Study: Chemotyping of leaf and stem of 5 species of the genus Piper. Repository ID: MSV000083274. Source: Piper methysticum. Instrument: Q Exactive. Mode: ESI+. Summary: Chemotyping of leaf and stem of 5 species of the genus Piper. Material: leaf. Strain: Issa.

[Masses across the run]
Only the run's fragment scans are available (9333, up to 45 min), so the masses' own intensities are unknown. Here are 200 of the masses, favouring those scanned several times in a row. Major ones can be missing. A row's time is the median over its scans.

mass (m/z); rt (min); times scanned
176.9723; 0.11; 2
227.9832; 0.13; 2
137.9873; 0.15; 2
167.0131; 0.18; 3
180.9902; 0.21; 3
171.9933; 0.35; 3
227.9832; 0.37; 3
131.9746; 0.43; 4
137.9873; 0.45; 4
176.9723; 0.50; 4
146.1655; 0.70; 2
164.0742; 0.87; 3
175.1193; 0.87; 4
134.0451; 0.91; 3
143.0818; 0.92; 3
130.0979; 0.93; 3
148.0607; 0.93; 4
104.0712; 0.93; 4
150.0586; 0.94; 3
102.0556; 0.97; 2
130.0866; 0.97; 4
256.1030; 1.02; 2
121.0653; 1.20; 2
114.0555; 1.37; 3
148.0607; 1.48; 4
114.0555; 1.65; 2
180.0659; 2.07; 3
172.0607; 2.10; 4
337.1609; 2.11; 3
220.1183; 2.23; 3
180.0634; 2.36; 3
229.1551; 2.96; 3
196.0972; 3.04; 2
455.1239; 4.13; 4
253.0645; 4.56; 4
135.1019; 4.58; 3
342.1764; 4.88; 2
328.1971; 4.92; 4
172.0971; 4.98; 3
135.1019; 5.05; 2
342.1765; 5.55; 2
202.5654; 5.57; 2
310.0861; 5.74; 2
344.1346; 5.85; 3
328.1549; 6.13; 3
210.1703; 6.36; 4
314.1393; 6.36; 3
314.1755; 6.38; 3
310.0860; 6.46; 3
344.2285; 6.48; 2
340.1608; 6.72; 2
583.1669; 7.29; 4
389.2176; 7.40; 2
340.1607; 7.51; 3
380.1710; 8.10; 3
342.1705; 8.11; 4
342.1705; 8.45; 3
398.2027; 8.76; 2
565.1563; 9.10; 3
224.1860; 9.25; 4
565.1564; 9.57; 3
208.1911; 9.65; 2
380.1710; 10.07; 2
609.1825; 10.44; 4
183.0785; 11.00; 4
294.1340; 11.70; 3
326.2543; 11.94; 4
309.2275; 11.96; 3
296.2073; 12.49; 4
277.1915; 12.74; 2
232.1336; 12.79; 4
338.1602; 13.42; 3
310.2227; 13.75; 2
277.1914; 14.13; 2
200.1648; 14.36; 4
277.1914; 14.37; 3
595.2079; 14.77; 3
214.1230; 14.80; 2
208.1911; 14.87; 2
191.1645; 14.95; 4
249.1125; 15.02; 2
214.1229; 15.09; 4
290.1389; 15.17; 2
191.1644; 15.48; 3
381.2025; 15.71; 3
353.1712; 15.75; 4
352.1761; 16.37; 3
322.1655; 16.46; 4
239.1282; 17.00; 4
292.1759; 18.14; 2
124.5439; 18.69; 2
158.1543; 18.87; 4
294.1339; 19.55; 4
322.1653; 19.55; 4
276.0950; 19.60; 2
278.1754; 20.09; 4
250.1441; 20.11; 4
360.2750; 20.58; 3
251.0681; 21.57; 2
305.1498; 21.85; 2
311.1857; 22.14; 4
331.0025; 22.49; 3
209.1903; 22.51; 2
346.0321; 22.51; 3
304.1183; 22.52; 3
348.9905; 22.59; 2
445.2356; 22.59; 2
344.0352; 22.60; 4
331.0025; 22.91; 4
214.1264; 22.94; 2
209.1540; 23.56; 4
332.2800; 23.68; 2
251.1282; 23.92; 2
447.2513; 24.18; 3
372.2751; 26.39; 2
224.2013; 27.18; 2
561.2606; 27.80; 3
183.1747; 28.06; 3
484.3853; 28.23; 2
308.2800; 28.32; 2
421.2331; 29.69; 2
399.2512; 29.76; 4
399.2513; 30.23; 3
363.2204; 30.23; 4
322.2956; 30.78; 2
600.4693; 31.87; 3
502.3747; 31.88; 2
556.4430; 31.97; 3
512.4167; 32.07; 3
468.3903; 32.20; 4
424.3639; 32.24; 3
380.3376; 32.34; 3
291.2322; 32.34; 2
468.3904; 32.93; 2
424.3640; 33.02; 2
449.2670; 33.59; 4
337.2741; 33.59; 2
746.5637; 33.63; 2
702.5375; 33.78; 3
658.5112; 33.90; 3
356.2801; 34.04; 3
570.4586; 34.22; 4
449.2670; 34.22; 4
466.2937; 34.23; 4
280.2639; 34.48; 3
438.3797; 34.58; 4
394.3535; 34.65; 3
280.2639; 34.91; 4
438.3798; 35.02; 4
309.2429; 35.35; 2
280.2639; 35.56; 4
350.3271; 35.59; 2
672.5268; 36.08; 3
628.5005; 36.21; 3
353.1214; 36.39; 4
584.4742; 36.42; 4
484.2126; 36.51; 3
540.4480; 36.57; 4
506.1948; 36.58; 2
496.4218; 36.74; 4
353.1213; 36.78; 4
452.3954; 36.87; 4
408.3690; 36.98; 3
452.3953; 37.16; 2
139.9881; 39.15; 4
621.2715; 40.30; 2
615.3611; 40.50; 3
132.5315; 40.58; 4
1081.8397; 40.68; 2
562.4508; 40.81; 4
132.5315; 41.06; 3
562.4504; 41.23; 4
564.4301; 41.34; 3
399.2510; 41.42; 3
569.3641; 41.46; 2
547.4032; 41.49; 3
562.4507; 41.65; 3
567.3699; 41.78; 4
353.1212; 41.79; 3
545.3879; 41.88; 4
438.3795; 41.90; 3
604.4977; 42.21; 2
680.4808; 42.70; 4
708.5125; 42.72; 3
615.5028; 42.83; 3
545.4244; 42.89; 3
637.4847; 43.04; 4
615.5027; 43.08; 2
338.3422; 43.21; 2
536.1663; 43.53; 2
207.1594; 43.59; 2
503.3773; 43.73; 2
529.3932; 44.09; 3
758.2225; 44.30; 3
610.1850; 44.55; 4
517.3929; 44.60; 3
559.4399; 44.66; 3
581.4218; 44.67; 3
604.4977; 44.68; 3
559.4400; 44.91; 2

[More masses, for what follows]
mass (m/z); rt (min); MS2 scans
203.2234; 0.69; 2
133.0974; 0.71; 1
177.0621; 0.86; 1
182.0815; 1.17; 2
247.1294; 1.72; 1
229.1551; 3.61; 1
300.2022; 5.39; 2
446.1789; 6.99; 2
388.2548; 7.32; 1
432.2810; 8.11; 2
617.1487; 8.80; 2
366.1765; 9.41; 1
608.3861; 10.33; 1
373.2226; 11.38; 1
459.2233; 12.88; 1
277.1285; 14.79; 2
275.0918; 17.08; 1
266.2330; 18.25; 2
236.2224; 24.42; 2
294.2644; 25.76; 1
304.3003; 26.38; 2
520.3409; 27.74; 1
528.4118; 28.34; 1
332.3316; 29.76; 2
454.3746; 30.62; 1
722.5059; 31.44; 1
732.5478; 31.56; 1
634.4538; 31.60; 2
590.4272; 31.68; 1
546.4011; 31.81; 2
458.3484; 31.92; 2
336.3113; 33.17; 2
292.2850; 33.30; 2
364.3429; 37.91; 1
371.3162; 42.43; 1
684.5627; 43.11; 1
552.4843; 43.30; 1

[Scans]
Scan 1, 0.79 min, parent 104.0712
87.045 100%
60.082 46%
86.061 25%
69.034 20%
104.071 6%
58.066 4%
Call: [M+H]+ of gamma-Aminobutyric acid (C4H9NO2); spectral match. NCCCC(=O)O.
Annotated peaks:
60.082 C3H10N+
69.034 C4H5O+
86.061 C4H8NO+
87.045 C4H7O2+
104.071 C4H10NO2+ (precursor)

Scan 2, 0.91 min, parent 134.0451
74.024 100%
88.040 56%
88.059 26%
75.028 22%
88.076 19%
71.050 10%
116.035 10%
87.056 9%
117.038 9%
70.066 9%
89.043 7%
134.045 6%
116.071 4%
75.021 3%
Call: C4H7NO4, seen as [M+H]+; assigned to Aspartic acid, NC(CC(=O)O)C(=O)O.
Annotated peaks:
74.024 C2H4NO2+
88.040 C3H6NO2+
116.035 C4H6NO3+
134.045 C4H8NO4+ (precursor)
Structure candidates for C4H7NO4 [M+H]+, most likely first:
Aspartic acid, NC(CC(=O)O)C(=O)O (100%)
other (0%)

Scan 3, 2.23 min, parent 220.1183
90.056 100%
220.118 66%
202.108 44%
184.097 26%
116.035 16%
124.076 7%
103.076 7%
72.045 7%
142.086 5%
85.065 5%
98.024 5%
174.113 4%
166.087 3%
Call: Neutral formula C9H17NO5 ([M+H]+); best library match pantothenic acid, SMILES CC(C)(CO)C(O)C(=O)NCCC(=O)O.
Annotated peaks:
72.045 C3H6NO+
85.065 C5H9O+
90.056 C3H8NO2+
98.024 C4H4NO2+
103.076 C5H11O2+ (*C(O)C(C)(C)CO)
116.035 C4H6NO3+ (*C(=O)NCCC(=O)O)
124.076 C7H10NO+
142.086 C7H12NO2+
166.087 C9H12NO2+
174.113 C8H16NO3+
184.097 C9H14NO3+
202.108 C9H16NO4+
220.118 C9H18NO5+ (precursor)

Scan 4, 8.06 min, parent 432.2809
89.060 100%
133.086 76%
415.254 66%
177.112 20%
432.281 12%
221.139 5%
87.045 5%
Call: Likely Nonaethylene glycol, OCCOCCOCCOCCOCCOCCOCCOCCOCCO (C18H38O10, [M+NH4]+).
Annotated peaks:
87.045 C4H7O2+
89.060 C4H9O2+ (*CCOCCO)
133.086 C6H13O3+ (*CCOCCOCCO)
177.112 C8H17O4+ (*CCOCCOCCOCCO)
221.139 C10H21O5+ (*CCOCCOCCOCCOCCO)
415.254 C18H39O10+
432.281 C18H42NO10+ (precursor)
Structure candidates for C18H38O10 [M+NH4]+, most likely first:
Nonaethylene glycol, OCCOCCOCCOCCOCCOCCOCCOCCOCCO (88%)
other (12%)

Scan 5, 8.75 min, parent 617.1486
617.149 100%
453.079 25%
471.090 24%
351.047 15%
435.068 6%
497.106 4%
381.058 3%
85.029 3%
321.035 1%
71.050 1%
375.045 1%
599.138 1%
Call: [M+Na]+ of C27H30O15; probably 2''-O-rhamnosylisoorietin, CC1OC(OC2C(c3c(O)cc4oc(-c5ccc(O)c(O)c5)cc(=O)c4c3O)OC(CO)C(O)C2O)C(O)C(O)C1O or a near isomer.
Annotated peaks:
71.050 C4H7O+
85.029 C4H5O2+
351.047 C17H12NaO7+
381.058 C18H14NaO8+
435.068 C21H16NaO9+
453.079 C21H18NaO10+
471.090 C21H20NaO11+
497.106 C23H22NaO11+
617.149 C27H30NaO15+ (precursor)
Structure candidates for C27H30O15 [M+Na]+, most likely first:
2''-O-rhamnosylisoorietin, CC1OC(OC2C(c3c(O)cc4oc(-c5ccc(O)c(O)c5)cc(=O)c4c3O)OC(CO)C(O)C2O)C(O)C(O)C1O (26%)
Orientin 2''-O-rhamnoside, CC1OC(OC2C(c3c(O)cc(O)c4c(=O)cc(-c5ccc(O)c(O)c5)oc34)OC(CO)C(O)C2O)C(O)C(O)C1O (6%)
CC1OC(OC2C(c3c(O)cc(O)c4c(=O)c(O)c(-c5ccc(O)cc5)oc34)OC(CO)C(O)C2O)C(O)C(O)C1O (3%)
other (65%)

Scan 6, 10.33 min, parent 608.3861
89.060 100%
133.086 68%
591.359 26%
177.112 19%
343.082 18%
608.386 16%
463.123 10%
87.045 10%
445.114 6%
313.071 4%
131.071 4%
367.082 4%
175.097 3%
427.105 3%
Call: [M+NH4]+ of C26H54O14. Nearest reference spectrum HO-PEG13-OH, O(CCOCCOCCO)CCOCCOCCOCCOCCOCCOCCOCCOCCOCCO; the fit is partial, so an isomer is as likely.
Annotated peaks:
87.045 C4H7O2+
89.060 C4H9O2+
133.086 C6H13O3+
177.112 C8H17O4+
608.386 C26H58NO14+ (precursor)

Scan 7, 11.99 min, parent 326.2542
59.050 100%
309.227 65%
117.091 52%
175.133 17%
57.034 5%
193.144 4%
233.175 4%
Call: Likely PPG (5), CC(O)COC(C)COC(C)COC(C)COC(C)CO (C15H32O6, [M+NH4]+).
Annotated peaks:
57.034 C3H5O+
59.050 C3H7O+
117.091 C6H13O2+
175.133 C9H19O3+
309.227 C15H33O6+
Structure candidates for C15H32O6 [M+NH4]+, most likely first:
PPG (5), CC(O)COC(C)COC(C)COC(C)COC(C)CO (70%)
OCCCOCCCOCCCOCCCOCCCO (9%)
CC(O)COCC(C)OC(C)COCC(C)OC(C)CO (3%)
other (18%)

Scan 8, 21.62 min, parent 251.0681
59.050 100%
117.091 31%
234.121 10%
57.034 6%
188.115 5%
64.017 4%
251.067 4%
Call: Likely Desmethoxyyangonin, COc1cc(C=Cc2ccccc2)oc(=O)c1 (C14H12O3, [M+Na]+). Another ion of the same compound would help confirm this.
Annotated peaks:
57.034 C3H5O+
59.050 C3H7O+
251.067 C14H12NaO3+ (precursor)

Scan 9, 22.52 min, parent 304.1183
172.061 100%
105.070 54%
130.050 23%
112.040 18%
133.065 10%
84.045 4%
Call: [M+H]+ of C16H17NO5; best candidate, uncertain: 3alpha,4alpha-Epoxy-5beta-pipermethystine, CC(=O)OC1CN(C(=O)CCc2ccccc2)C(=O)C2OC12.
Annotated peaks:
105.070 C8H9+
112.040 C5H6NO2+
130.050 C5H8NO3+
133.065 C9H9O+
172.061 C7H10NO4+
Structure candidates for C16H17NO5 [M+H]+, most likely first:
3alpha,4alpha-Epoxy-5beta-pipermethystine, CC(=O)OC1CN(C(=O)CCc2ccccc2)C(=O)C2OC12 (52%)
other (48%)

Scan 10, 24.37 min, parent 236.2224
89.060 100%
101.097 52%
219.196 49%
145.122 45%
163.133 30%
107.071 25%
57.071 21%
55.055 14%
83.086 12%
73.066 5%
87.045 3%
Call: Likely 1-[2-(2-butoxyethoxy)ethoxy]butane, CCCCOCCOCCOCCCC (C12H26O3, [M+NH4]+).
Annotated peaks:
55.055 C4H7+
57.071 C4H9+ (*CCCC)
73.066 C4H9O+ (*OCCCC)
83.086 C6H11+
101.097 C6H13O+ (*CCOCCCC)
107.071 C4H11O3+
163.133 C8H19O3+ (*OCCOCCOCCCC)
219.196 C12H27O3+
Structure candidates for C12H26O3 [M+NH4]+, most likely first:
1-[2-(2-butoxyethoxy)ethoxy]butane, CCCCOCCOCCOCCCC (80%)
other (20%)

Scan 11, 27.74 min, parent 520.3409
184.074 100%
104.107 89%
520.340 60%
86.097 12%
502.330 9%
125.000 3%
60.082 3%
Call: lysophosphatidylcholine; LPC 18:2; C26H50NO7P; [M+H]+.
Annotated peaks:
86.097 C5H12N+
104.107 C5H14NO+
184.074 C5H15NO4P+
502.330 C26H49NO6P+
520.340 C26H51NO7P+ (precursor)

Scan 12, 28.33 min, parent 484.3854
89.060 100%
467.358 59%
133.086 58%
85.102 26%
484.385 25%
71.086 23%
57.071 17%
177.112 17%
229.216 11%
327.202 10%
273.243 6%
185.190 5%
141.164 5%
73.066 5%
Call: Tentatively CCCCCCCCCCOCCOCCOCCOCCOCCOCCOCCO or a related isomer (C24H50O8, [M+NH4]+).
Annotated peaks:
57.071 C4H9+
71.086 C5H11+
73.066 C4H9O+
85.102 C6H13+
89.060 C4H9O2+
133.086 C6H13O3+
141.164 C10H21+
177.112 C8H17O4+
185.190 C12H25O+
229.216 C14H29O2+
327.202 C14H31O8+
467.358 C24H51O8+
484.385 C24H54NO8+ (precursor)

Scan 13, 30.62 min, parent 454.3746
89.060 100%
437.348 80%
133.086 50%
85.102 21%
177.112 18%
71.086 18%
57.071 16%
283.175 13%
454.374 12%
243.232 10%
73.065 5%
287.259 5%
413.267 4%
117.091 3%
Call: Tentatively CCCCCCCCCCCOCCOCCOCCOCCOCCOCCO or a related isomer (C23H48O7, [M+NH4]+).
Annotated peaks:
57.071 C4H9+
71.086 C5H11+
73.065 C4H9O+
85.102 C6H13+
89.060 C4H9O2+
133.086 C6H13O3+
177.112 C8H17O4+
243.232 C15H31O2+
283.175 C12H27O7+
437.348 C23H49O7+
454.374 C23H52NO7+ (precursor)

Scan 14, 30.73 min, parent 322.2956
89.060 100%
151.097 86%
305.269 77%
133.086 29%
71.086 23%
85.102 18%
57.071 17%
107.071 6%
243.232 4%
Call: [M+NH4]+ of C17H36O4; probably 2-[2-(2-undecoxyethoxy)ethoxy]ethanol, CCCCCCCCCCCOCCOCCOCCO or a near isomer.
Annotated peaks:
57.071 C4H9+
71.086 C5H11+
85.102 C6H13+
107.071 C4H11O3+
151.097 C6H15O4+
305.269 C17H37O4+

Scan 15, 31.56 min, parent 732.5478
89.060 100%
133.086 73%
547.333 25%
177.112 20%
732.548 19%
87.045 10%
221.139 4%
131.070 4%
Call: Tentatively CCCCCCCCCCCCOCCOCCOCCOCCOCCOCCOCCOCCOCCOCCOCCOCCO or a related isomer (C36H74O13, [M+NH4]+). Likely class: Organooxygen compounds.
Annotated peaks:
87.045 C4H7O2+
89.060 C4H9O2+
133.086 C6H13O3+
177.112 C8H17O4+
547.333 C24H51O13+
732.548 C36H78NO13+ (precursor)

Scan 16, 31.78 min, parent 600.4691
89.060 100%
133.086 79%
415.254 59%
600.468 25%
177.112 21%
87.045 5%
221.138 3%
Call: [M+NH4]+ of C30H62O10; probably Polidocanol, CCCCCCCCCCCCOCCOCCOCCOCCOCCOCCOCCOCCOCCO or a near isomer.
Annotated peaks:
87.045 C4H7O2+
89.060 C4H9O2+
133.086 C6H13O3+
177.112 C8H17O4+
415.254 C18H39O10+
600.468 C30H66NO10+ (precursor)

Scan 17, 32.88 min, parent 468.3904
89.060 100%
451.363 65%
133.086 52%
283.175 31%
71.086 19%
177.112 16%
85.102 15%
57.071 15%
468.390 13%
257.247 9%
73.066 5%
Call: Tentatively Hexaethylene glycol monododecyl ether, CCCCCCCCCCCCOCCOCCOCCOCCOCCOCCO or a related isomer (C24H50O7, [M+NH4]+). Likely class: Organooxygen compounds.
Annotated peaks:
57.071 C4H9+
71.086 C5H11+
73.066 C4H9O+
85.102 C6H13+
257.247 C16H33O2+
283.175 C12H27O7+
451.363 C24H51O7+
468.390 C24H54NO7+ (precursor)

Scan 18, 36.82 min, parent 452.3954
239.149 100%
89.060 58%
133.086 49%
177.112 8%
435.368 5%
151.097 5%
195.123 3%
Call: Tentatively CCCCCCCCCCCCCCOCCOCCOCCOCCOCCO or a related isomer (C24H50O6, [M+NH4]+). Likely class: Organooxygen compounds.
Annotated peaks:
151.097 C6H15O4+
239.149 C10H23O6+
435.368 C24H51O6+

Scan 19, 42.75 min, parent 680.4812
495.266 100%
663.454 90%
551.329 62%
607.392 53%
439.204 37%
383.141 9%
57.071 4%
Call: Likely Tris(2,4-di-tert-butylphenyl)phosphate, CC(C)(C)c1ccc(OP(=O)(Oc2ccc(C(C)(C)C)cc2C(C)(C)C)Oc2ccc(C(C)(C)C)cc2C(C)(C)C)c(C(C)(C)C)c1 (C42H63O4P, [M+NH4]+).
Annotated peaks:
57.071 C4H9+ (*C(C)(C)C)
383.141 C22H24O4P+
439.204 C26H32O4P+
495.266 C30H40O4P+
551.329 C34H48O4P+
607.392 C38H56O4P+
663.454 C42H64O4P+
Structure candidates for C42H63O4P [M+NH4]+, most likely first:
Tris(2,4-di-tert-butylphenyl)phosphate, CC(C)(C)c1ccc(OP(=O)(Oc2ccc(C(C)(C)C)cc2C(C)(C)C)Oc2ccc(C(C)(C)C)cc2C(C)(C)C)c(C(C)(C)C)c1 (72%)
tris(3,5-ditert-butylphenyl) phosphate, CC(C)(C)c1cc(OP(=O)(Oc2cc(C(C)(C)C)cc(C(C)(C)C)c2)Oc2cc(C(C)(C)C)cc(C(C)(C)C)c2)cc(C(C)(C)C)c1 (4%)
other (24%)

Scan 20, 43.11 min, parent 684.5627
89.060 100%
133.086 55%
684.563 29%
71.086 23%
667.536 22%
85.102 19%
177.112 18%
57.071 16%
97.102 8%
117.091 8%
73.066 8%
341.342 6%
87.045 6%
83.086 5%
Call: Tentatively CCCCCCCCCCCCCCCCCCOCCOCCOCCOCCOCCOCCOCCOCCOCCO or a related isomer (C36H74O10, [M+NH4]+). Likely class: Organooxygen compounds.
Annotated peaks:
57.071 C4H9+
71.086 C5H11+
73.066 C4H9O+
83.086 C6H11+
85.102 C6H13+
87.045 C4H7O2+
97.102 C7H13+
117.091 C6H13O2+
341.342 C22H45O2+
667.536 C36H75O10+
684.563 C36H78NO10+ (precursor)

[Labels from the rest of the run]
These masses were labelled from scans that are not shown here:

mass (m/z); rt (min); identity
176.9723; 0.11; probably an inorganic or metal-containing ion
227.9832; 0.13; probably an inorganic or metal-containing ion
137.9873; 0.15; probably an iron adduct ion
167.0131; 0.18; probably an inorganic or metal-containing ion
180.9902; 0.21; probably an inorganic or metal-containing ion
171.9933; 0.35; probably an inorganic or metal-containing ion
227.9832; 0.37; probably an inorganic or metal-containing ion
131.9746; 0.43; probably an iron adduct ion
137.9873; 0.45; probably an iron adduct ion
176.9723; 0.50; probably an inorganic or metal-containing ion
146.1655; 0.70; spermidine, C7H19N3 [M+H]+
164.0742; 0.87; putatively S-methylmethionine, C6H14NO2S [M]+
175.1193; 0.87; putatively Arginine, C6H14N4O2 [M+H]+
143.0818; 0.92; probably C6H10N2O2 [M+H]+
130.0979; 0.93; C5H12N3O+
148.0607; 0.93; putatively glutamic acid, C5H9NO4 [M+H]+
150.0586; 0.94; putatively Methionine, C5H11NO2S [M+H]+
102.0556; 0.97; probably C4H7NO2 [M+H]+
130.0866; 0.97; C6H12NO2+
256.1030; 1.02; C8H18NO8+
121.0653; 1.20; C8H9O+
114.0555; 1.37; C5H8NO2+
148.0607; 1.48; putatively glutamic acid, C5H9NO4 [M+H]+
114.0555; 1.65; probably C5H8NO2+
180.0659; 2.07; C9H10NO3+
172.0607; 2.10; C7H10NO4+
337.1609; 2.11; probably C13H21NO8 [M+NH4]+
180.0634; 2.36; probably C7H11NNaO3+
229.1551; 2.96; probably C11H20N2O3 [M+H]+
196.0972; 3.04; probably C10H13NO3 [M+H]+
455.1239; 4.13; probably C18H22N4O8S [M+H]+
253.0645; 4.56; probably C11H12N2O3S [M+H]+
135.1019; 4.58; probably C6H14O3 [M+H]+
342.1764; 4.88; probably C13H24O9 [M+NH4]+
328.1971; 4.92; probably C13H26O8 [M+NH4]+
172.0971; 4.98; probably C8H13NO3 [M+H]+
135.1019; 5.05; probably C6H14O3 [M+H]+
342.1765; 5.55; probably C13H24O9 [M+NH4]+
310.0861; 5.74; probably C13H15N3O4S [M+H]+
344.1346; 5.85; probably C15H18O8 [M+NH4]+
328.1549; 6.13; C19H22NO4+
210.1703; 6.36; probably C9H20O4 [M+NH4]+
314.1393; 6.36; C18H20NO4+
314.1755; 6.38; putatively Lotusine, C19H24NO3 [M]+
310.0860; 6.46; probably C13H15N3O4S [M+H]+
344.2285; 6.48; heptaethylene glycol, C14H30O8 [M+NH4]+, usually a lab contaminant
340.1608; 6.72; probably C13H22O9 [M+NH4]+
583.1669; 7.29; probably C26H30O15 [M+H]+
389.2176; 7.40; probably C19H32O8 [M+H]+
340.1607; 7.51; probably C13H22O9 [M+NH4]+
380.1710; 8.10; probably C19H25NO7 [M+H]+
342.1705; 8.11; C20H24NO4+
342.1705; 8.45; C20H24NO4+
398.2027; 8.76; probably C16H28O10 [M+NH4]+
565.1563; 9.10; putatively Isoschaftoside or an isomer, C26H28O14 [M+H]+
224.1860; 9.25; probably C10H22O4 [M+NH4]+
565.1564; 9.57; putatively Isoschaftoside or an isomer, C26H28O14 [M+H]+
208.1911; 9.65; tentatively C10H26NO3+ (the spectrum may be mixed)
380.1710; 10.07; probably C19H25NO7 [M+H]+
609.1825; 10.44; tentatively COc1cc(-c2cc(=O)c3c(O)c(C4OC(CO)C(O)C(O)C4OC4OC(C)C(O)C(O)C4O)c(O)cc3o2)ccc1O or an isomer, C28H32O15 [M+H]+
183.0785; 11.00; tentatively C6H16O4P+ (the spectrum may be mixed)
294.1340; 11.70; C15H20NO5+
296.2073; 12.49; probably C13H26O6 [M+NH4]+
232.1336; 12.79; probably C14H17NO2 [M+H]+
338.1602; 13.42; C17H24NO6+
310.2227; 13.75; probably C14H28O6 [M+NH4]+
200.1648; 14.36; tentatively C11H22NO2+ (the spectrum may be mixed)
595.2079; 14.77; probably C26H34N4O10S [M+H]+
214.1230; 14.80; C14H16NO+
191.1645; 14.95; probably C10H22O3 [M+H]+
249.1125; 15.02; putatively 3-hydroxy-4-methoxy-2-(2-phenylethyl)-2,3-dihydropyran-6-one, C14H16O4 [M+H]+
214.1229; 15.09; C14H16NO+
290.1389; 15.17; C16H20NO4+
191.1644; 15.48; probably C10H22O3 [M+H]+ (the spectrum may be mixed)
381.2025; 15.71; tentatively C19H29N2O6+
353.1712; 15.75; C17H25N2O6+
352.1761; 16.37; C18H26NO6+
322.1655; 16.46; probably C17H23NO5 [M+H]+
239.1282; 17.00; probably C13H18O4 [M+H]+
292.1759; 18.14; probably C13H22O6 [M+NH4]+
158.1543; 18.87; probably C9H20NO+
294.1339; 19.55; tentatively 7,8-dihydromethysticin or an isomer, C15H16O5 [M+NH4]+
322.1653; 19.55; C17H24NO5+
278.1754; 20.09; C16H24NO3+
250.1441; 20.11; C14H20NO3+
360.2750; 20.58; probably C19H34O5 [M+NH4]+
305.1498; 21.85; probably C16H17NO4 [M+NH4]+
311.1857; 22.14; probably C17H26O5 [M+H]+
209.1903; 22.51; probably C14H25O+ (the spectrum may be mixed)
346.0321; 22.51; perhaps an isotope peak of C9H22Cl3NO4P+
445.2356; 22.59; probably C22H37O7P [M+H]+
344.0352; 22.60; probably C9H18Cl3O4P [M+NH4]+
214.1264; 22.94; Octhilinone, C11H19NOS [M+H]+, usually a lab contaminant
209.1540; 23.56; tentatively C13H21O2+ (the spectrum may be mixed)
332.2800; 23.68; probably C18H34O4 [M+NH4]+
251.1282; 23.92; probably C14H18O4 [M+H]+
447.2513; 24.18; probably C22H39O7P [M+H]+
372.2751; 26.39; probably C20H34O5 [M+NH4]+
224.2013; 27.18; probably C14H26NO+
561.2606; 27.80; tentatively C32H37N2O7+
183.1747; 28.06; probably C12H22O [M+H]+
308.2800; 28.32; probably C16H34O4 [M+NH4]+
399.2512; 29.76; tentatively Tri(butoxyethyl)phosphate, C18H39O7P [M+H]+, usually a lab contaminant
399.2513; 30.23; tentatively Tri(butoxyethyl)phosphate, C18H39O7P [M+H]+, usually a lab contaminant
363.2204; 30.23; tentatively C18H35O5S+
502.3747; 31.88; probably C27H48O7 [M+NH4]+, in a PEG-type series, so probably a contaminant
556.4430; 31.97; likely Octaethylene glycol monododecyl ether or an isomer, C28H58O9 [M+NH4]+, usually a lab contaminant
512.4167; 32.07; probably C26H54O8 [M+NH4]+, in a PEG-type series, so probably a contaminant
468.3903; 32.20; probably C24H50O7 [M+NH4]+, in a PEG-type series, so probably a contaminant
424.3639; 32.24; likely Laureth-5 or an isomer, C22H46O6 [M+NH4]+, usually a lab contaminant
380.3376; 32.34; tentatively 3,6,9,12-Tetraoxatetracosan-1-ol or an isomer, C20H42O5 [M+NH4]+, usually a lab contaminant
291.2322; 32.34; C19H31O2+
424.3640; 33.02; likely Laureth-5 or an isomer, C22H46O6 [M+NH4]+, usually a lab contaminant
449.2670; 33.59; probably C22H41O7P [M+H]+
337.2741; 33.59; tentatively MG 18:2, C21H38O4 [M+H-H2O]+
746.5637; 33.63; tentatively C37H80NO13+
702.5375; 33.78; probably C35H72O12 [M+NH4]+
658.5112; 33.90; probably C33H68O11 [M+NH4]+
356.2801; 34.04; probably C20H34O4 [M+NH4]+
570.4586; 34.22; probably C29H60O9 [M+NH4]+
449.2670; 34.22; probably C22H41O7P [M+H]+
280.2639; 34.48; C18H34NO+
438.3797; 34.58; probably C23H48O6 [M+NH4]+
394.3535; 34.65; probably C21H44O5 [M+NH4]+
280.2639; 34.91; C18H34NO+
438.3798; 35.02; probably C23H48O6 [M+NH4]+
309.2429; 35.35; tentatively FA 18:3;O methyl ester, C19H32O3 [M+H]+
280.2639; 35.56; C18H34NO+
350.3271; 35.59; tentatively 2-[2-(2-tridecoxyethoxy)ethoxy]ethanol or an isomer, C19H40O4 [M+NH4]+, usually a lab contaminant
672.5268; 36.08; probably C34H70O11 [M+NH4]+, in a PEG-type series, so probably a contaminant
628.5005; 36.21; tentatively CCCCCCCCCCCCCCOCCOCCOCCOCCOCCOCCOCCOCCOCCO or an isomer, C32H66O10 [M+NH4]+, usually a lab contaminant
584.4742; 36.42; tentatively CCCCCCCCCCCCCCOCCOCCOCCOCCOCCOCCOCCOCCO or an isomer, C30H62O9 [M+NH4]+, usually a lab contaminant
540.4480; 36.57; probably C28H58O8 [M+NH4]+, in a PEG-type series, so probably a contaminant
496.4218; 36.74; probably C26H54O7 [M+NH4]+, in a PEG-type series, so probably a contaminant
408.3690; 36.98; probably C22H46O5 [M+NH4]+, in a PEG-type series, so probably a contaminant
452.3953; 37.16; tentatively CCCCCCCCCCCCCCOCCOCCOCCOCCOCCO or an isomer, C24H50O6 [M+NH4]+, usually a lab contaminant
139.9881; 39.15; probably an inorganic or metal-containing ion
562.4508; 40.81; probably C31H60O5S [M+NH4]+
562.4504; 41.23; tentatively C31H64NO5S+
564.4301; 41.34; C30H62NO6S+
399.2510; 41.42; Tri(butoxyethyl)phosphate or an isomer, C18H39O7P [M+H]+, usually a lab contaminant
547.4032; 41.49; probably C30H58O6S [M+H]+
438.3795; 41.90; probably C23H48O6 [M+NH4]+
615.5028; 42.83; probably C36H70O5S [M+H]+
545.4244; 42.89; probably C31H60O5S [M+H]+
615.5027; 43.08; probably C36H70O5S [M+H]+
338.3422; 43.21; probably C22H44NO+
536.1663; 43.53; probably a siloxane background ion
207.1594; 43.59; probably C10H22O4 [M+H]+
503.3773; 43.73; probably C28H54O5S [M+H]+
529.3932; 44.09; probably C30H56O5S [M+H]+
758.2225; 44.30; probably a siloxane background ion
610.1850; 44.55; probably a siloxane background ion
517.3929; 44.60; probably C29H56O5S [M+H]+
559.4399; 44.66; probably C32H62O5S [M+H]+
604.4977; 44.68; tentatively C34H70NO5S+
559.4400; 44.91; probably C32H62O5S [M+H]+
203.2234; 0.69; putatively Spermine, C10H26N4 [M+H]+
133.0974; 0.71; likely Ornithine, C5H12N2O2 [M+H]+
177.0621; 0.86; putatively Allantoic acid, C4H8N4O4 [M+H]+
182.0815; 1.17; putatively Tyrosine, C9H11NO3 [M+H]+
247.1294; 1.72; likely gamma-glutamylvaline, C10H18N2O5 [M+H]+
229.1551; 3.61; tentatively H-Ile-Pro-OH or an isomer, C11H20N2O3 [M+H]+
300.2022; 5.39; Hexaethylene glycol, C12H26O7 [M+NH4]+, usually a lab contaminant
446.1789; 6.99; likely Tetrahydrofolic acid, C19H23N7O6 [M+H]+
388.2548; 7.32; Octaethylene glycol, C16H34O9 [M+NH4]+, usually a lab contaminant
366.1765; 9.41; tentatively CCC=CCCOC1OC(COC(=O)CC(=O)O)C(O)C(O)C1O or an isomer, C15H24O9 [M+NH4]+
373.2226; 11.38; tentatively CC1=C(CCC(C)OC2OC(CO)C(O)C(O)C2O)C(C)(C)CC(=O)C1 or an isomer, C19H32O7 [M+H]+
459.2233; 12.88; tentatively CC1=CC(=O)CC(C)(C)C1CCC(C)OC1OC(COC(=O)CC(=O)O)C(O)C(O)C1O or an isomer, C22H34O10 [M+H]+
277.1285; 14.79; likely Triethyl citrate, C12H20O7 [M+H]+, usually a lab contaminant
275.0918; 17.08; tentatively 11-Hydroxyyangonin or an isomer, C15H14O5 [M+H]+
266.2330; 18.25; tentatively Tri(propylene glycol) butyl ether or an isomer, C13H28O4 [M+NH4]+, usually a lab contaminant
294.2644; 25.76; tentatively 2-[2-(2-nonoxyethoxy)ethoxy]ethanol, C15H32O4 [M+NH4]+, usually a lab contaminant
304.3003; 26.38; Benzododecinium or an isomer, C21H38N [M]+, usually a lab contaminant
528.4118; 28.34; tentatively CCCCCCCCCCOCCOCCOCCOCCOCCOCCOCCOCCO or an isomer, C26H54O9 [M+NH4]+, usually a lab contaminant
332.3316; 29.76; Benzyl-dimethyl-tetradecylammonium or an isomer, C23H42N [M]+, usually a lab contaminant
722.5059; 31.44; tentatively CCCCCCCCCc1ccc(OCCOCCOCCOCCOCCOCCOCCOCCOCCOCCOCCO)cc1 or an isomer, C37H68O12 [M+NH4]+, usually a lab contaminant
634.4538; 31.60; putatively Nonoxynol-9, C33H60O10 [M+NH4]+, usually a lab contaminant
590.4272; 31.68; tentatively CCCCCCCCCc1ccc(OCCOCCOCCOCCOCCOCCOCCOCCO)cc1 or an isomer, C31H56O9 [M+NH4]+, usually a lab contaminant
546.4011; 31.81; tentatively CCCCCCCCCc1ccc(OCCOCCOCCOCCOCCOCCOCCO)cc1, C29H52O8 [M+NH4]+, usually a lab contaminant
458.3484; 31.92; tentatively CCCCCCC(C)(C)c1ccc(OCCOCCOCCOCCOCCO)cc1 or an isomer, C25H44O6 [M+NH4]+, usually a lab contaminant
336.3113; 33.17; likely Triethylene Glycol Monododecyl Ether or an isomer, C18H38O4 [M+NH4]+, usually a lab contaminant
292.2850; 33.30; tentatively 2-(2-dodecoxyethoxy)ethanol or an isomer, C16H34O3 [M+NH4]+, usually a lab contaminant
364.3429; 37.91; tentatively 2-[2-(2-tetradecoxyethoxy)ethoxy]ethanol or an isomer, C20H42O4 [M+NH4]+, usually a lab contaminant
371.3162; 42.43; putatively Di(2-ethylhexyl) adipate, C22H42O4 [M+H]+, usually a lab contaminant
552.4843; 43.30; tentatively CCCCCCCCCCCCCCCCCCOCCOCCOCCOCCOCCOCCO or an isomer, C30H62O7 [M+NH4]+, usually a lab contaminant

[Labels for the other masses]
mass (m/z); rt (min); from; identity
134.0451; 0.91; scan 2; Aspartic acid, C4H7NO4 [M+H]+
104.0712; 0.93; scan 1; putatively gamma-Aminobutyric acid, C4H9NO2 [M+H]+
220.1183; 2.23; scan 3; putatively pantothenic acid, C9H17NO5 [M+H]+
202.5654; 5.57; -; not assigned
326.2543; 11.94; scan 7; likely PPG (5), C15H32O6 [M+NH4]+, usually a lab contaminant
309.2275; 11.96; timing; probably [M+H]+ of the molecule that gives 326.2543 (likely PPG (5)), usually a lab contaminant
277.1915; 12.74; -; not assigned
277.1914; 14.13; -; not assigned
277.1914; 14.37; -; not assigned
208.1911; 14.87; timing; probably [M+NH4]+ of the molecule that gives 191.1645 (C10H22O3)
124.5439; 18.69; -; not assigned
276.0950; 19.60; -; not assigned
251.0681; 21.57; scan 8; likely Desmethoxyyangonin, C14H12O3 [M+Na]+
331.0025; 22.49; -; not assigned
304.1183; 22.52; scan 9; tentatively 3alpha,4alpha-Epoxy-5beta-pipermethystine, C16H17NO5 [M+H]+
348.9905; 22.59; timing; probably [M+Na]+ of the molecule that gives 344.0352 (C9H18Cl3O4P)
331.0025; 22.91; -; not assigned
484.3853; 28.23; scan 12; tentatively CCCCCCCCCCOCCOCCOCCOCCOCCOCCOCCO or an isomer, C24H50O8 [M+NH4]+, usually a lab contaminant
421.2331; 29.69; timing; probably [M+Na]+ of the molecule that gives 399.2512 (tentatively Tri(butoxyethyl)phosphate), usually a lab contaminant
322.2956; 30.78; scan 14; likely 2-[2-(2-undecoxyethoxy)ethoxy]ethanol or an isomer, C17H36O4 [M+NH4]+, usually a lab contaminant
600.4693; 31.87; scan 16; likely Polidocanol or an isomer, C30H62O10 [M+NH4]+, usually a lab contaminant
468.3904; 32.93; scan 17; tentatively Hexaethylene glycol monododecyl ether or an isomer, C24H50O7 [M+NH4]+, usually a lab contaminant
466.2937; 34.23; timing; probably [M+NH4]+ of the molecule that gives 449.2670 (C22H41O7P)
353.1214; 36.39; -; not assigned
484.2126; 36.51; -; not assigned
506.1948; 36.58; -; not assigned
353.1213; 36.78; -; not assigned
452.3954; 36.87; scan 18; tentatively CCCCCCCCCCCCCCOCCOCCOCCOCCOCCO or an isomer, C24H50O6 [M+NH4]+, usually a lab contaminant
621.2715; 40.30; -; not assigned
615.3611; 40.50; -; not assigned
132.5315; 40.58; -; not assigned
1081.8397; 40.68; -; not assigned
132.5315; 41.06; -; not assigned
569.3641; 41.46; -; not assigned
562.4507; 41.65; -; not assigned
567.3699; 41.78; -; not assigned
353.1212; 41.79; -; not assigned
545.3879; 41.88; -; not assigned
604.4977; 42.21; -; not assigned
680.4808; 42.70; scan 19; likely Tris(2,4-di-tert-butylphenyl)phosphate, C42H63O4P [M+NH4]+, usually a lab contaminant
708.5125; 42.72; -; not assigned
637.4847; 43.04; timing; probably [M+Na]+ of the molecule that gives 615.5027 (C36H70O5S)
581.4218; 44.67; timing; probably [M+Na]+ of the molecule that gives 559.4399 (C32H62O5S)
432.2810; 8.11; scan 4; likely Nonaethylene glycol, C18H38O10 [M+NH4]+, usually a lab contaminant
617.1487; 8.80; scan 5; likely 2''-O-rhamnosylisoorietin or an isomer, C27H30O15 [M+Na]+
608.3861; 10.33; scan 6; tentatively HO-PEG13-OH or an isomer, C26H54O14 [M+NH4]+, usually a lab contaminant
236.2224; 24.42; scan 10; likely 1-[2-(2-butoxyethoxy)ethoxy]butane, C12H26O3 [M+NH4]+, usually a lab contaminant
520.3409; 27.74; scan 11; LPC 18:2, C26H50NO7P [M+H]+
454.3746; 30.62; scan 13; tentatively CCCCCCCCCCCOCCOCCOCCOCCOCCOCCO or an isomer, C23H48O7 [M+NH4]+, usually a lab contaminant
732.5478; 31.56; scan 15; tentatively CCCCCCCCCCCCOCCOCCOCCOCCOCCOCCOCCOCCOCCOCCOCCOCCO or an isomer, C36H74O13 [M+NH4]+, usually a lab contaminant
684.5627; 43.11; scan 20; tentatively CCCCCCCCCCCCCCCCCCOCCOCCOCCOCCOCCOCCOCCOCCOCCO or an isomer, C36H74O10 [M+NH4]+, usually a lab contaminant

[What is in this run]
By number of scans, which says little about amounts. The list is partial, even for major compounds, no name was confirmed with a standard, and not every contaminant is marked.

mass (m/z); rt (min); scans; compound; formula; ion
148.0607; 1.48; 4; putatively glutamic acid; C5H9NO4; [M+H]+
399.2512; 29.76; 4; tentatively Tri(butoxyethyl)phosphate, usually a lab contaminant; C18H39O7P; [M+H]+
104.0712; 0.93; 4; putatively gamma-Aminobutyric acid; C4H9NO2; [M+H]+
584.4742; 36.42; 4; tentatively CCCCCCCCCCCCCCOCCOCCOCCOCCOCCOCCOCCOCCO or an isomer, usually a lab contaminant; C30H62O9; [M+NH4]+
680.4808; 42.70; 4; likely Tris(2,4-di-tert-butylphenyl)phosphate, usually a lab contaminant; C42H63O4P; [M+NH4]+
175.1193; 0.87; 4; putatively Arginine; C6H14N4O2; [M+H]+
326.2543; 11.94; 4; likely PPG (5), usually a lab contaminant; C15H32O6; [M+NH4]+
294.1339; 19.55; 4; tentatively 7,8-dihydromethysticin or an isomer; C15H16O5; [M+NH4]+
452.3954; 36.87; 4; tentatively CCCCCCCCCCCCCCOCCOCCOCCOCCOCCO or an isomer, usually a lab contaminant; C24H50O6; [M+NH4]+
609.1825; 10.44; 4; tentatively COc1cc(-c2cc(=O)c3c(O)c(C4OC(CO)C(O)C(O)C4OC4OC(C)C(O)C(O)C4O)c(O)cc3o2)ccc1O or an isomer; C28H32O15; [M+H]+
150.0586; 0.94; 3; putatively Methionine; C5H11NO2S; [M+H]+
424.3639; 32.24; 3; likely Laureth-5 or an isomer, usually a lab contaminant; C22H46O6; [M+NH4]+
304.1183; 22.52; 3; tentatively 3alpha,4alpha-Epoxy-5beta-pipermethystine; C16H17NO5; [M+H]+
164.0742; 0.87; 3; putatively S-methylmethionine; C6H14NO2S; [M]+
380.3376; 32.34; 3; tentatively 3,6,9,12-Tetraoxatetracosan-1-ol or an isomer, usually a lab contaminant; C20H42O5; [M+NH4]+
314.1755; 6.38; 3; putatively Lotusine; C19H24NO3; [M]+
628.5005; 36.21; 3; tentatively CCCCCCCCCCCCCCOCCOCCOCCOCCOCCOCCOCCOCCOCCO or an isomer, usually a lab contaminant; C32H66O10; [M+NH4]+
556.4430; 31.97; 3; likely Octaethylene glycol monododecyl ether or an isomer, usually a lab contaminant; C28H58O9; [M+NH4]+
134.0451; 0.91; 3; Aspartic acid; C4H7NO4; [M+H]+
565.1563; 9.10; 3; putatively Isoschaftoside or an isomer; C26H28O14; [M+H]+
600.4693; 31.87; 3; likely Polidocanol or an isomer, usually a lab contaminant; C30H62O10; [M+NH4]+
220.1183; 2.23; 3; putatively pantothenic acid; C9H17NO5; [M+H]+
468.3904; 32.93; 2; tentatively Hexaethylene glycol monododecyl ether or an isomer, usually a lab contaminant; C24H50O7; [M+NH4]+
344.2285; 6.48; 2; heptaethylene glycol, usually a lab contaminant; C14H30O8; [M+NH4]+
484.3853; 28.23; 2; tentatively CCCCCCCCCCOCCOCCOCCOCCOCCOCCOCCO or an isomer, usually a lab contaminant; C24H50O8; [M+NH4]+
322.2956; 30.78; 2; likely 2-[2-(2-undecoxyethoxy)ethoxy]ethanol or an isomer, usually a lab contaminant; C17H36O4; [M+NH4]+
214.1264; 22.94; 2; Octhilinone, usually a lab contaminant; C11H19NOS; [M+H]+
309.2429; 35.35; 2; tentatively FA 18:3;O methyl ester; C19H32O3; [M+H]+
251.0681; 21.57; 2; likely Desmethoxyyangonin; C14H12O3; [M+Na]+
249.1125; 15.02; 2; putatively 3-hydroxy-4-methoxy-2-(2-phenylethyl)-2,3-dihydropyran-6-one; C14H16O4; [M+H]+
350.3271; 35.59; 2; tentatively 2-[2-(2-tridecoxyethoxy)ethoxy]ethanol or an isomer, usually a lab contaminant; C19H40O4; [M+NH4]+
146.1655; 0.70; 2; spermidine; C7H19N3; [M+H]+
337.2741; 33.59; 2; tentatively MG 18:2; C21H38O4; [M+H-H2O]+
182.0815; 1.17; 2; putatively Tyrosine; C9H11NO3; [M+H]+
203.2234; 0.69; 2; putatively Spermine; C10H26N4; [M+H]+
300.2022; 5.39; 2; Hexaethylene glycol, usually a lab contaminant; C12H26O7; [M+NH4]+
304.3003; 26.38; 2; Benzododecinium or an isomer, usually a lab contaminant; C21H38N; [M]+
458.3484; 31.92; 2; tentatively CCCCCCC(C)(C)c1ccc(OCCOCCOCCOCCOCCO)cc1 or an isomer, usually a lab contaminant; C25H44O6; [M+NH4]+
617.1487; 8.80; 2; likely 2''-O-rhamnosylisoorietin or an isomer; C27H30O15; [M+Na]+
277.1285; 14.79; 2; likely Triethyl citrate, usually a lab contaminant; C12H20O7; [M+H]+
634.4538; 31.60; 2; putatively Nonoxynol-9, usually a lab contaminant; C33H60O10; [M+NH4]+
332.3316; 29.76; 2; Benzyl-dimethyl-tetradecylammonium or an isomer, usually a lab contaminant; C23H42N; [M]+
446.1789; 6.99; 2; likely Tetrahydrofolic acid; C19H23N7O6; [M+H]+
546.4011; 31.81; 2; tentatively CCCCCCCCCc1ccc(OCCOCCOCCOCCOCCOCCOCCO)cc1, usually a lab contaminant; C29H52O8; [M+NH4]+
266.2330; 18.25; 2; tentatively Tri(propylene glycol) butyl ether or an isomer, usually a lab contaminant; C13H28O4; [M+NH4]+
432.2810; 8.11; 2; likely Nonaethylene glycol, usually a lab contaminant; C18H38O10; [M+NH4]+
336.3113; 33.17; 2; likely Triethylene Glycol Monododecyl Ether or an isomer, usually a lab contaminant; C18H38O4; [M+NH4]+
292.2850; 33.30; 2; tentatively 2-(2-dodecoxyethoxy)ethanol or an isomer, usually a lab contaminant; C16H34O3; [M+NH4]+
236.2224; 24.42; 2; likely 1-[2-(2-butoxyethoxy)ethoxy]butane, usually a lab contaminant; C12H26O3; [M+NH4]+
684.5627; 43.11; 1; tentatively CCCCCCCCCCCCCCCCCCOCCOCCOCCOCCOCCOCCOCCOCCOCCO or an isomer, usually a lab contaminant; C36H74O10; [M+NH4]+
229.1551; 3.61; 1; tentatively H-Ile-Pro-OH or an isomer; C11H20N2O3; [M+H]+
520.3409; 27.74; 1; LPC 18:2; C26H50NO7P; [M+H]+
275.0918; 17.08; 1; tentatively 11-Hydroxyyangonin or an isomer; C15H14O5; [M+H]+
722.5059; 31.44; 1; tentatively CCCCCCCCCc1ccc(OCCOCCOCCOCCOCCOCCOCCOCCOCCOCCOCCO)cc1 or an isomer, usually a lab contaminant; C37H68O12; [M+NH4]+
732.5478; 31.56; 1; tentatively CCCCCCCCCCCCOCCOCCOCCOCCOCCOCCOCCOCCOCCOCCOCCOCCO or an isomer, usually a lab contaminant; C36H74O13; [M+NH4]+
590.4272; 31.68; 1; tentatively CCCCCCCCCc1ccc(OCCOCCOCCOCCOCCOCCOCCOCCO)cc1 or an isomer, usually a lab contaminant; C31H56O9; [M+NH4]+
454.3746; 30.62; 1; tentatively CCCCCCCCCCCOCCOCCOCCOCCOCCOCCO or an isomer, usually a lab contaminant; C23H48O7; [M+NH4]+
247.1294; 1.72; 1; likely gamma-glutamylvaline; C10H18N2O5; [M+H]+
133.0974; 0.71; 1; likely Ornithine; C5H12N2O2; [M+H]+
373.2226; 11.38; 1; tentatively CC1=C(CCC(C)OC2OC(CO)C(O)C(O)C2O)C(C)(C)CC(=O)C1 or an isomer; C19H32O7; [M+H]+
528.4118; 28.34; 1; tentatively CCCCCCCCCCOCCOCCOCCOCCOCCOCCOCCOCCO or an isomer, usually a lab contaminant; C26H54O9; [M+NH4]+
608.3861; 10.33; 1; tentatively HO-PEG13-OH or an isomer, usually a lab contaminant; C26H54O14; [M+NH4]+
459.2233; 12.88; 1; tentatively CC1=CC(=O)CC(C)(C)C1CCC(C)OC1OC(COC(=O)CC(=O)O)C(O)C(O)C1O or an isomer; C22H34O10; [M+H]+
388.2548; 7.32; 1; Octaethylene glycol, usually a lab contaminant; C16H34O9; [M+NH4]+
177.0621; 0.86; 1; putatively Allantoic acid; C4H8N4O4; [M+H]+
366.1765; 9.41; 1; tentatively CCC=CCCOC1OC(COC(=O)CC(=O)O)C(O)C(O)C1O or an isomer; C15H24O9; [M+NH4]+
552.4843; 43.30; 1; tentatively CCCCCCCCCCCCCCCCCCOCCOCCOCCOCCOCCOCCO or an isomer, usually a lab contaminant; C30H62O7; [M+NH4]+
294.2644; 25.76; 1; tentatively 2-[2-(2-nonoxyethoxy)ethoxy]ethanol, usually a lab contaminant; C15H32O4; [M+NH4]+
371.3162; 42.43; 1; putatively Di(2-ethylhexyl) adipate, usually a lab contaminant; C22H42O4; [M+H]+
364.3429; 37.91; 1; tentatively 2-[2-(2-tetradecoxyethoxy)ethoxy]ethanol or an isomer, usually a lab contaminant; C20H42O4; [M+NH4]+